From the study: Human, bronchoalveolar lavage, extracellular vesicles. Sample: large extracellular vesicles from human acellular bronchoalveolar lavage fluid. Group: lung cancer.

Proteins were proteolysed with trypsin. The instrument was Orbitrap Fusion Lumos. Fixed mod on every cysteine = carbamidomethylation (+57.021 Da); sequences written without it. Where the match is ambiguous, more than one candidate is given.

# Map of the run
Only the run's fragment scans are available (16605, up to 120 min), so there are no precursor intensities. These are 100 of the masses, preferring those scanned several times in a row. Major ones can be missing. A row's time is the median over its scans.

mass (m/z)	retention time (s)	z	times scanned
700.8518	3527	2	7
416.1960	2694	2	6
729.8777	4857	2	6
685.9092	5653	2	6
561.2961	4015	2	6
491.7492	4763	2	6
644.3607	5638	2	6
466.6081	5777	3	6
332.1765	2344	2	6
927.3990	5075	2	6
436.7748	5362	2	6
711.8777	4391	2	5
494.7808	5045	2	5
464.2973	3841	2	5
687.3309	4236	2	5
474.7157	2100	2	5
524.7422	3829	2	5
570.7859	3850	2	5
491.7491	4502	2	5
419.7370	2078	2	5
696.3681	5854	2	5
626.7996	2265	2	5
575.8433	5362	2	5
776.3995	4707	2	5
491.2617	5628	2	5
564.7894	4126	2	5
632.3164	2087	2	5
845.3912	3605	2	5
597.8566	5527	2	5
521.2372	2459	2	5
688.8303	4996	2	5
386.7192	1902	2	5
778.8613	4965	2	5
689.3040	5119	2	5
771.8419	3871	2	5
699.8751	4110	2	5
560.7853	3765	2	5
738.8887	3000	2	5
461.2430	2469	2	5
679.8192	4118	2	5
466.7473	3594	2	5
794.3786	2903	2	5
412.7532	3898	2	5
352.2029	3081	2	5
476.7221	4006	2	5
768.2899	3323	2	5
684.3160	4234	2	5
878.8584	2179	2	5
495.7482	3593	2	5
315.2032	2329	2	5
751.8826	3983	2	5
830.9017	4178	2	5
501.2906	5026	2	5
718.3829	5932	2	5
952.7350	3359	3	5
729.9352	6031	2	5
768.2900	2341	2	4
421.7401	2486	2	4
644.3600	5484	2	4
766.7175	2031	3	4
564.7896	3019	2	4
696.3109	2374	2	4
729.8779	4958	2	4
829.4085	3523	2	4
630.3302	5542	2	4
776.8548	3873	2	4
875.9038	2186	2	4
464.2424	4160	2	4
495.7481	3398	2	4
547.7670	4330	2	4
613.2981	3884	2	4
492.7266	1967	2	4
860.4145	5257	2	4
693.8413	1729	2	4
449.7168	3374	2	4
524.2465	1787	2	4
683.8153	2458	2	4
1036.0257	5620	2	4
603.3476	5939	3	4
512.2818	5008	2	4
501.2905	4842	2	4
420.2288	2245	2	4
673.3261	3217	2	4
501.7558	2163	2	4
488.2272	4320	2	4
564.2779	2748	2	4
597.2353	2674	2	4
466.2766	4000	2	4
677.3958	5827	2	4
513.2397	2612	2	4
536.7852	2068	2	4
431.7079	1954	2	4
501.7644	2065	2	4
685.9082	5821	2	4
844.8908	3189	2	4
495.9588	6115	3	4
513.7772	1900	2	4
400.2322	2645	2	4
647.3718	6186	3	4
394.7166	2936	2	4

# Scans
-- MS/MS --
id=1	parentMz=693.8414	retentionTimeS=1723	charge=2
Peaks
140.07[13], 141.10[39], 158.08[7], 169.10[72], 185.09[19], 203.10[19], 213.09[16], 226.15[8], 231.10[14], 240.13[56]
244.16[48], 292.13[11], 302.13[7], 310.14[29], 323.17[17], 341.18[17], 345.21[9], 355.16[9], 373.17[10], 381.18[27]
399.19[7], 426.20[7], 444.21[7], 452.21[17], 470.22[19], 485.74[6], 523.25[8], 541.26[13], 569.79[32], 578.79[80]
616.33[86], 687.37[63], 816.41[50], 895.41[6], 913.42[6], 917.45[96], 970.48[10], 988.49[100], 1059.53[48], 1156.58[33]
Putative peptide: ETPAATEAPSSTPK
Certainty: 0.99
From: Brain acid soluble protein 1 (BASP1, P80723)
Interpreted peaks: internal-PA-CO at 141.10, internal-PA at 169.10, internal-PS at 185.09, a2 at 203.10, b2-H2O at 213.09, y2-H2O at 226.15, b2 at 231.10, internal-PAA at 240.13, y2 at 244.16, internal-ATE at 302.13, b3-H2O at 310.14, internal-TPAA at 341.18, y3 at 345.21, internal-AATE at 373.17, b4-H2O at 381.18, b4 at 399.19, b5-H2O at 452.21, b5 at 470.22, y10-H2O²⁺ at 485.74, internal-PAATEA at 541.26, y12-H2O²⁺ at 569.79, y12²⁺ at 578.79, y6 at 616.33, y7 at 687.37, y8 at 816.41, y9 at 917.45, y10-H2O at 970.48, y10 at 988.49, y11 at 1059.53, y12 at 1156.58

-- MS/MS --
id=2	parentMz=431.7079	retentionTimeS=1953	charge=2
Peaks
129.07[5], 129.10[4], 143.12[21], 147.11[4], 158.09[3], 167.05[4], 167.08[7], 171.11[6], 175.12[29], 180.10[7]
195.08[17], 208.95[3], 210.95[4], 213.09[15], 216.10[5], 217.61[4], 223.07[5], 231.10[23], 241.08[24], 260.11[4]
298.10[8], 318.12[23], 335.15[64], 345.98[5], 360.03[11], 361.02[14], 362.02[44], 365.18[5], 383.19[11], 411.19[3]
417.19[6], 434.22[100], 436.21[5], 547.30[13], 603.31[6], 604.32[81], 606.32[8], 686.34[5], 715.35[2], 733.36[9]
Putative peptide: EEGLVCR
Certainty: 0.99
From: Mucin-5AC (MUC5AC, P98088)
Interpreted peaks: internal-GL-CO at 143.12, y1-NH3 at 158.09, internal-GL at 171.11, y1 at 175.12, a2 at 231.10, b2-H2O at 241.08, internal-VC at 260.11, b3-H2O at 298.10, y2-NH3 at 318.12, y2 at 335.15, b4-H2O at 411.19, y3-NH3 at 417.19, y3 at 434.22, y4 at 547.30, y5 at 604.32, y6-H2O at 715.35, y6 at 733.36

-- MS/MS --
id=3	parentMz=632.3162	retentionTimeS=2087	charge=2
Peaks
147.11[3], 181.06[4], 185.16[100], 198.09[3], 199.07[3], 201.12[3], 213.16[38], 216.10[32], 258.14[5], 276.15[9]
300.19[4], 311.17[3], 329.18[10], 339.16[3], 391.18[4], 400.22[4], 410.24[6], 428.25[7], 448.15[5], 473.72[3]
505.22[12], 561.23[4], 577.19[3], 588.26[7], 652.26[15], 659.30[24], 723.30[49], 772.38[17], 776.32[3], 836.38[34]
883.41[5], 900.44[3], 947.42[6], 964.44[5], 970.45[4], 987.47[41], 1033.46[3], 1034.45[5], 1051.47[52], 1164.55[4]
Putative peptide: VISQIAM[Oxidation]NDEK
Certainty: 0.99
From: Sodium-dependent phosphate transport protein 2B (SLC34A2, O95436)
Interpreted peaks: y1 at 147.11, a2 at 185.16, internal-SQ-H2O at 198.09, internal-IS at 201.12, b2 at 213.16, internal-SQ at 216.10, y2-H2O at 258.14, y2 at 276.15, b3 at 300.19, internal-ISQ-H2O at 311.17, internal-ISQ at 329.18, y3 at 391.18, internal-SQIA at 400.22, b4-H2O at 410.24, b4 at 428.25, internal-AM[Oxidation]ND at 448.15, y8-H2O²⁺ at 473.72, y4 at 505.22, y5-CH4SO at 588.26, y5 at 652.26, y6-CH4SO at 659.30, y6 at 723.30, y7-CH4SO at 772.38, y7 at 836.38, y8-CH4SO at 900.44, y8-NH3 at 947.42, y8 at 964.44, y9-CH4SO at 987.47, y9-H2O at 1033.46, y9-NH3 at 1034.45, y9 at 1051.47, y10 at 1164.55

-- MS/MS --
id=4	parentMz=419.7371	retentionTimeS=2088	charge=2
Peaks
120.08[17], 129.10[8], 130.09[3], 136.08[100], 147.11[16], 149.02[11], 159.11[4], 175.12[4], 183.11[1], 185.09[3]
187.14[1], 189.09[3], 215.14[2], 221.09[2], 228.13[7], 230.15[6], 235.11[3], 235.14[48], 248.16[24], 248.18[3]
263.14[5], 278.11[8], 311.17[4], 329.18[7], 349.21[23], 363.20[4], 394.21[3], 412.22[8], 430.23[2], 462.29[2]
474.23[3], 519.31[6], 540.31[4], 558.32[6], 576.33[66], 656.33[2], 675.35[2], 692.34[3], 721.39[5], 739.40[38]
Putative peptide: VYGGLTTK
Certainty: 0.99
From: Programmed cell death 6-interacting protein (PDCD6IP, Q8WUM4)
Interpreted peaks: y1-H2O at 129.10, y1-NH3 at 130.09, Y immonium at 136.08, y1 at 147.11, internal-LT-CO at 187.14, internal-LT at 215.14, internal-YG at 221.09, internal-GGL at 228.13, y2-H2O at 230.15, a2 at 235.14, y2 at 248.16, b2 at 263.14, internal-YGG at 278.11, internal-GGLT at 329.18, y3 at 349.21, y4 at 462.29, y5 at 519.31, y6-H2O at 558.32, y6 at 576.33, y7-H2O at 721.39, y7 at 739.40

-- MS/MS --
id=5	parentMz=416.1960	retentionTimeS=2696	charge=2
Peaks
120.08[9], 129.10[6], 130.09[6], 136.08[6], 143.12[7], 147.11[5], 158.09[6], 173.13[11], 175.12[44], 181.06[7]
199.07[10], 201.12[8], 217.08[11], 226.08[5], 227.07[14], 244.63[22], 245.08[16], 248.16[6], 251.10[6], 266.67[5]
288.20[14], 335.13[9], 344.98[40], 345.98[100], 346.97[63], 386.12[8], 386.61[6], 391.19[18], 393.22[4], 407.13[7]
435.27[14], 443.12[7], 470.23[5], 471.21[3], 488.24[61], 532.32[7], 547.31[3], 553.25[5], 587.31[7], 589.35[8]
Putative peptide: EDVPSER
Certainty: 0.98
From: Alpha-S1-casein (CSN1S1, P02662, Bos taurus), a common contaminant
Interpreted peaks: y1-NH3 at 158.09, y1 at 175.12, a2 at 217.08, b2-H2O at 227.07, y4²⁺ at 244.63, b2 at 245.08, y3 at 391.19, y4-H2O at 470.23, y4-NH3 at 471.21, y4 at 488.24, y5 at 587.31

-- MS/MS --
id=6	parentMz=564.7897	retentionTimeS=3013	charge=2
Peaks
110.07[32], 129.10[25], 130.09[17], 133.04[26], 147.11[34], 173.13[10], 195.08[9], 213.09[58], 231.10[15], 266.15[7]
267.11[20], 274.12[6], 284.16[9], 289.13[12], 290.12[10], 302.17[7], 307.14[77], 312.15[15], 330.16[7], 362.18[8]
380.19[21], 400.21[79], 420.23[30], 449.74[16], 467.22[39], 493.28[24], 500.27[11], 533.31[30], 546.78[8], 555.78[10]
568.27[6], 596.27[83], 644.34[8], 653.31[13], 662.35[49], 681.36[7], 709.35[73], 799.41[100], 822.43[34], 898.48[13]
Putative peptide: [Acetyl]-STVHEILCK
Certainty: 0.99
From: Annexin A2 (ANXA2, P07355) (or a close relative)
Interpreted peaks: H immonium at 110.07, y1-H2O at 129.10, y1-NH3 at 130.09, C(cam) immonium at 133.04, y1 at 147.11, b2-H2O at 213.09, b2 at 231.10, internal-HE at 267.11, internal-LC at 274.12, y2-H2O at 289.13, y2-NH3 at 290.12, a3 at 302.17, y2 at 307.14, b3-H2O at 312.15, b3 at 330.16, internal-HEI-H2O at 362.18, internal-HEI at 380.19, y6²⁺ at 400.21, y3 at 420.23, y7²⁺ at 449.74, b4 at 467.22, internal-HEIL at 493.28, y8²⁺ at 500.27, y4 at 533.31, prec-H2O²⁺ at 555.78, a5 at 568.27, b5 at 596.27, y5-H2O at 644.34, y5 at 662.35, a6 at 681.36, b6 at 709.35, y6 at 799.41, b7 at 822.43, y7 at 898.48

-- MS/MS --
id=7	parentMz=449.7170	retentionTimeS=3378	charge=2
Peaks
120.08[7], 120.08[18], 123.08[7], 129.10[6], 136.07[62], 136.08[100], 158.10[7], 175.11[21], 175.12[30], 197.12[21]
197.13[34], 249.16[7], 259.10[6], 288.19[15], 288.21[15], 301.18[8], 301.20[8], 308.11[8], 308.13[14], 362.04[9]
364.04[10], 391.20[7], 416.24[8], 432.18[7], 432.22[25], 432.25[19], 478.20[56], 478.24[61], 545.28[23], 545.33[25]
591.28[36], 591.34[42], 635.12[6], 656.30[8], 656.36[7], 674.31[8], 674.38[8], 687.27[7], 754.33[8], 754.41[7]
Putative peptide: SGYLSSER
Certainty: 0.80
Other candidates: CFLTAMR 0.10
More than one peptide fits the precursor and some of the fragments.
From: Ezrin (EZR, P15311), if the peptide is right
Interpreted peaks (top candidate): Y immonium at 136.08, y1-NH3 at 158.10, y1 at 175.12, b3 at 308.13, y3 at 391.20

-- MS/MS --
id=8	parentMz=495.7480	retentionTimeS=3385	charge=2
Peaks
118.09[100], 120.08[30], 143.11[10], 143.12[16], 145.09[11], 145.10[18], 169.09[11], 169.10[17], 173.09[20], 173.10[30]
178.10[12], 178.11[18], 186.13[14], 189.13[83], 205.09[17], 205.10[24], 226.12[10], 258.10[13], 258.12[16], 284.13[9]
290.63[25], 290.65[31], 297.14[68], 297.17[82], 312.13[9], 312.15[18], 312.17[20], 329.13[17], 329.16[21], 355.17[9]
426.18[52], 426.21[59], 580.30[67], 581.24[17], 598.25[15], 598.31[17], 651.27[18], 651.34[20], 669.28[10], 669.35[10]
Putative peptide: GFPAQEATAV
Certainty: 0.90
From: Mucin-5B (MUC5B, Q9HC84)
Interpreted peaks: y1 at 118.09, y2 at 189.13, b2 at 205.10, b3-H2O at 284.13, b4-H2O at 355.17

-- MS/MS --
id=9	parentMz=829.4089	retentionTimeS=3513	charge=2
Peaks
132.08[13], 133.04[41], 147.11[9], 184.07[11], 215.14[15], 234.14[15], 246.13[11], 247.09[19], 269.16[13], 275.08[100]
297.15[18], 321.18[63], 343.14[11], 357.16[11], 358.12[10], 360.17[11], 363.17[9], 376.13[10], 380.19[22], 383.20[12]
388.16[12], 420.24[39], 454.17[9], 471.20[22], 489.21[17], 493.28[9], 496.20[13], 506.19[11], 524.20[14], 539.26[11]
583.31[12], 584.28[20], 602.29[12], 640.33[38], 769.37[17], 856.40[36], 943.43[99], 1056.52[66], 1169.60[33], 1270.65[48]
Putative peptide: GGCITLISSEGYVSSK
Certainty: 0.99
From: Polymeric immunoglobulin receptor (PIGR, P01833)
Interpreted peaks: C(cam) immonium at 133.04, y1 at 147.11, internal-IT at 215.14, y2 at 234.14, a3 at 247.09, b3 at 275.08, y3 at 321.18, a4 at 360.17, b4 at 388.16, y4 at 420.24, b5-H2O at 471.20, b5 at 489.21, y5 at 583.31, b6-H2O at 584.28, b6 at 602.29, y6 at 640.33, y7 at 769.37, y8 at 856.40, y9 at 943.43, y10 at 1056.52, y11 at 1169.60, y12 at 1270.65

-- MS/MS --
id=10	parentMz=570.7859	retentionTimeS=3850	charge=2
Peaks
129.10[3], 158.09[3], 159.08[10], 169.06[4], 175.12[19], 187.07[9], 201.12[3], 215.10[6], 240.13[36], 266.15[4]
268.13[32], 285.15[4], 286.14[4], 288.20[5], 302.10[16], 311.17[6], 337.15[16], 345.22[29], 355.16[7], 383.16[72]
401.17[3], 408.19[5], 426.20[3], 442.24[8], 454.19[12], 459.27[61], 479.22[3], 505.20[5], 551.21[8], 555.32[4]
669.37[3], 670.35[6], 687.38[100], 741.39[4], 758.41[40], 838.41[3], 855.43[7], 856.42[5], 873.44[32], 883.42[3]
Putative peptide: [Gln->pyro-Glu]-QGVDADINGLR
Certainty: 0.99
From: Keratin, type I cytoskeletal 9 (KRT9, P35527) (or a close relative), a common contaminant
Interpreted peaks: y1-NH3 at 158.09, internal-DA-CO at 159.08, b2 at 169.06, y1 at 175.12, internal-DA at 187.07, internal-VD at 215.10, a3 at 240.13, b3 at 268.13, internal-ING at 285.15, internal-VDA at 286.14, y2 at 288.20, internal-DAD at 302.10, y3 at 345.22, a4 at 355.16, b4 at 383.16, internal-VDAD at 401.17, a5 at 426.20, y4-NH3 at 442.24, b5 at 454.19, y4 at 459.27, b6-H2O at 551.21, y5-NH3 at 555.32, y6-H2O at 669.37, y6-NH3 at 670.35, y6 at 687.38, y7-NH3 at 741.39, y7 at 758.41, y8-H2O at 855.43, y8-NH3 at 856.42, y8 at 873.44

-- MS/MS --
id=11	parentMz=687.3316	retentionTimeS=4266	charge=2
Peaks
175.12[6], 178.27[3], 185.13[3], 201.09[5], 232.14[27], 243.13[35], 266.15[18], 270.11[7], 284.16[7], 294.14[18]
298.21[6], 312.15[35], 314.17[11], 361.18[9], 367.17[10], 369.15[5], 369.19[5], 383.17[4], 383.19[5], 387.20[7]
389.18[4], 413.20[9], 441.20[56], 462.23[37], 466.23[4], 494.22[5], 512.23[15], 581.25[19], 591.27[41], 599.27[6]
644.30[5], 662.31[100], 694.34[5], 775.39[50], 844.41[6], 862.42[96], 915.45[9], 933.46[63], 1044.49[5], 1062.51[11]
Putative peptide: [Gln->pyro-Glu]-QSLEASLAETEGR
Certainty: 0.99
From: Keratin, type I cytoskeletal 10 (KRT10, P13645) (or a close relative), a common contaminant
Interpreted peaks: y1 at 175.12, internal-LA at 185.13, internal-EA at 201.09, y2 at 232.14, internal-LE at 243.13, a3 at 284.16, b3-H2O at 294.14, b3 at 312.15, internal-LEA at 314.17, y3 at 361.18, a4 at 413.20, b4 at 441.20, y4 at 462.23, b5-H2O at 494.22, b5 at 512.23, b6-H2O at 581.25, y5 at 591.27, b6 at 599.27, y6-H2O at 644.30, y6 at 662.31, b7-H2O at 694.34, y7 at 775.39, y8-H2O at 844.41, y8 at 862.42, y9-H2O at 915.45, y9 at 933.46, y10-H2O at 1044.49, y10 at 1062.51

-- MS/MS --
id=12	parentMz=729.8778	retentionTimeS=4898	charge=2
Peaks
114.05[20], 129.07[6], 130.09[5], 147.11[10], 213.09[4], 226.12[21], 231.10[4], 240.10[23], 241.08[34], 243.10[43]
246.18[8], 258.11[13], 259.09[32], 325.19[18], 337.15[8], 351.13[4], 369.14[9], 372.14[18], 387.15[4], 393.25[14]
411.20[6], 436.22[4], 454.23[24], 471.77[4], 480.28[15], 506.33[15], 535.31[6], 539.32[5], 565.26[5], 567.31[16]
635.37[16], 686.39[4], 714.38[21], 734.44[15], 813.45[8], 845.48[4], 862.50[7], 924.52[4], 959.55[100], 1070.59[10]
Putative peptide: [Acetyl]-AEEQPQVELFVK
Certainty: 0.99
From: Chloride intracellular channel protein 1 (CLIC1, O00299)
Interpreted peaks: b1 at 114.05, y1-NH3 at 130.09, y1 at 147.11, internal-QP at 226.12, internal-EE-CO at 231.10, internal-EQ-H2O at 240.10, internal-EE-H2O at 241.08, b2 at 243.10, y2 at 246.18, internal-EQ at 258.11, internal-EE at 259.09, internal-PQV at 325.19, internal-EEQ-H2O at 369.14, b3 at 372.14, internal-EEQ at 387.15, y3 at 393.25, internal-PQVE at 454.23, y8-NH3²⁺ at 471.77, y8²⁺ at 480.28, y4 at 506.33, y9-H2O²⁺ at 535.31, internal-PQVEL at 567.31, y5 at 635.37, internal-PQVELF at 714.38, y6 at 734.44, y7-NH3 at 845.48, y7 at 862.50, y8 at 959.55, y9-NH3 at 1070.59

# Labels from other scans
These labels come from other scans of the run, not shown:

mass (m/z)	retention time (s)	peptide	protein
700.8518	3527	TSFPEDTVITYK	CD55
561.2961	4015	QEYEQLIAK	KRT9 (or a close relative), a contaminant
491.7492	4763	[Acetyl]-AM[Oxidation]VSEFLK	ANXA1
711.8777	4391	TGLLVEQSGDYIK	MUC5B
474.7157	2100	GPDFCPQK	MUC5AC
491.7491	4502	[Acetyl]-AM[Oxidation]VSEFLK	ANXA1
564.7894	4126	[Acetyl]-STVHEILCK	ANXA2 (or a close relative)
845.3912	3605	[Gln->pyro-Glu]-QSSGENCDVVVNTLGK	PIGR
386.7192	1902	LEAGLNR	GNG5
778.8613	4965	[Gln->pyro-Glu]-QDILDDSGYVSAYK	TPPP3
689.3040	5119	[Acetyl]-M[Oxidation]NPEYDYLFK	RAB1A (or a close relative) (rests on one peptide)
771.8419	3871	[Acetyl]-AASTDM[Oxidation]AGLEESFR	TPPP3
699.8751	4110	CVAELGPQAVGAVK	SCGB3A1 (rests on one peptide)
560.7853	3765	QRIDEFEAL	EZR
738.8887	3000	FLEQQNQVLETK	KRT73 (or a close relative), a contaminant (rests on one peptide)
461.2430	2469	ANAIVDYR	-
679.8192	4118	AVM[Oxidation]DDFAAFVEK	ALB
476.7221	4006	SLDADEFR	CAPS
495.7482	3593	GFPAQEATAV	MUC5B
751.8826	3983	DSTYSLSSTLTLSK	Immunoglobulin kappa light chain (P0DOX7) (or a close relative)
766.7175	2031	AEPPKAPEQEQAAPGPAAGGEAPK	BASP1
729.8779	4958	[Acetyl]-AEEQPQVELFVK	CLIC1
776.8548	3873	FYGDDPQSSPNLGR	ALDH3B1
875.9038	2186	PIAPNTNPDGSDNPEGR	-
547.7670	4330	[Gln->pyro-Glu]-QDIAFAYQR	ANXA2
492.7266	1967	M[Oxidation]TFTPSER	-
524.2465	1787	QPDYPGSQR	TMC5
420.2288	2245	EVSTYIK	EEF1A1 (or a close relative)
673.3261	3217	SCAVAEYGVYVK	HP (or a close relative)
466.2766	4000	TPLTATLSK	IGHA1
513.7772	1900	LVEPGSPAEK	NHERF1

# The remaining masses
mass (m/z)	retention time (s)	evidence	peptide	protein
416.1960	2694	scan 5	EDVPSER	CSN1S1 of Bos taurus, a contaminant
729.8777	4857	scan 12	[Acetyl]-AEEQPQVELFVK	CLIC1
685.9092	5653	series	likely a PEG-type polymer or detergent, in a series 44.026 Da apart in neutral mass	-
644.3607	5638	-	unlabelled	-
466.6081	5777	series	likely a PEG-type polymer or detergent, in a series 44.026 Da apart in neutral mass	-
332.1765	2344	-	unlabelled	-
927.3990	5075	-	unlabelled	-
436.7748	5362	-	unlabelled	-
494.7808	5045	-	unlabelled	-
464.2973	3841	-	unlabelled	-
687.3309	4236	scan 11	[Gln->pyro-Glu]-QSLEASLAETEGR	KRT10 (or a close relative), a contaminant
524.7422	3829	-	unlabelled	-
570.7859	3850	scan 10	[Gln->pyro-Glu]-QGVDADINGLR	KRT9 (or a close relative), a contaminant
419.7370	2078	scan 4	VYGGLTTK	PDCD6IP
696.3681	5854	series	likely a PEG-type polymer or detergent, in a series 44.026 Da apart in neutral mass	-
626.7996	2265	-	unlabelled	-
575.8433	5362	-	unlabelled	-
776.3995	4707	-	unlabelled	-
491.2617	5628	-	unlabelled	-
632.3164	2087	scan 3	VISQIAM[Oxidation]NDEK	SLC34A2
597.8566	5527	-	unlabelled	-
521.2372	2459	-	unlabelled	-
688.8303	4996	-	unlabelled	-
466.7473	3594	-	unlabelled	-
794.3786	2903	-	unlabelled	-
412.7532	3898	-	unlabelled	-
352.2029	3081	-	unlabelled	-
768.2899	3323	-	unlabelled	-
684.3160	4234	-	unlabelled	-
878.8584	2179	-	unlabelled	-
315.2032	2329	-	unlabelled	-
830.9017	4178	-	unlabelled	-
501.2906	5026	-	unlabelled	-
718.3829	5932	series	likely a PEG-type polymer or detergent, in a series 44.026 Da apart in neutral mass	-
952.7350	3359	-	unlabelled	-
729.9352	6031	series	likely a PEG-type polymer or detergent, in a series 44.026 Da apart in neutral mass	-
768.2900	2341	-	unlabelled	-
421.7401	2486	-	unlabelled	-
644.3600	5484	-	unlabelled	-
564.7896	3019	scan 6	[Acetyl]-STVHEILCK	ANXA2 (or a close relative)
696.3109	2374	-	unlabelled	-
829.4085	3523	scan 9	GGCITLISSEGYVSSK	PIGR
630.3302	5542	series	likely a PEG-type polymer or detergent, in a series 44.026 Da apart in neutral mass	-
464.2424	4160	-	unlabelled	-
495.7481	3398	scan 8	GFPAQEATAV	MUC5B
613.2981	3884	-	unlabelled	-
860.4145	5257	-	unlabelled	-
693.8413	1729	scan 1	ETPAATEAPSSTPK	BASP1
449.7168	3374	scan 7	SGYLSSER (uncertain)	EZR, if the peptide is right
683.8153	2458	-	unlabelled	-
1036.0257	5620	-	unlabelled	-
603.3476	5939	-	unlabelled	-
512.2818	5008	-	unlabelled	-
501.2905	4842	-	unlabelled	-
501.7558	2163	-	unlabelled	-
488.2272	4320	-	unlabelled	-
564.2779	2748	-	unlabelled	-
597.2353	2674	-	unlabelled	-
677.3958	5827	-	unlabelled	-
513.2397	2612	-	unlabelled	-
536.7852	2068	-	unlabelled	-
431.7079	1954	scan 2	EEGLVCR	MUC5AC
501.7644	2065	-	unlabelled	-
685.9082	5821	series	likely a PEG-type polymer or detergent, in a series 44.026 Da apart in neutral mass	-
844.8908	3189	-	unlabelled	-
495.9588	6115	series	likely a PEG-type polymer or detergent, in a series 44.026 Da apart in neutral mass	-
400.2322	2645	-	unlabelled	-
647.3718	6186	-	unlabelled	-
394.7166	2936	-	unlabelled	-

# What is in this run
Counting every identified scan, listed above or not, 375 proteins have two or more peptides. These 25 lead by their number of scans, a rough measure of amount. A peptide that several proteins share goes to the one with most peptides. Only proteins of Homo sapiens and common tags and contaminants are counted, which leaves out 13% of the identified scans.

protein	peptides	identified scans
Mucin-5B (MUC5B, Q9HC84)	33	169
Albumin (ALB, P02768)	22	116
Keratin, type I cytoskeletal 10 (KRT10, P13645), a common contaminant	12	114
Keratin, type II cytoskeletal 1 (KRT1, P04264), a common contaminant	20	109
Actin, cytoplasmic 2 (ACTG1, P63261)	10	95
Trypsin (P00761, Sus scrofa), a common contaminant	7	90
Keratin, type I cytoskeletal 9 (KRT9, P35527), a common contaminant	13	69
Annexin A2 (ANXA2, P07355)	11	67
Hemoglobin subunit beta (HBB, P68871)	7	57
Scavenger receptor cysteine-rich domain-containing protein DMBT1 (DMBT1, Q9UGM3)	9	47
Mucin-5AC (MUC5AC, P98088)	27	44
Keratin, type I cytoskeletal 16 (KRT16, P08779), a common contaminant	13	42
Keratin, type II cytoskeletal 2 epidermal (KRT2, P35908), a common contaminant	10	38
BPI fold-containing family B member 1 (BPIFB1, Q8TDL5)	14	36
Annexin A1 (ANXA1, P04083)	8	32
Ezrin (EZR, P15311)	10	30
Alpha-2-macroglobulin (A2M, P01023)	13	28
Hemoglobin subunit alpha (HBA1, P69905)	5	28
Lactotransferrin (LTF, P02788)	13	27
Apolipoprotein B-100 (APOB, P04114)	21	26
Na(+)/H(+) exchange regulatory cofactor NHE-RF1 (NHERF1, O14745)	11	26
Aldehyde dehydrogenase family 3 member B1 (ALDH3B1, P43353)	8	26
Neuroblast differentiation-associated protein AHNAK (AHNAK, Q09666)	20	25
Tubulin beta-4B chain (TUBB4B, P68371)	4	23
Polymeric immunoglobulin receptor (PIGR, P01833)	9	21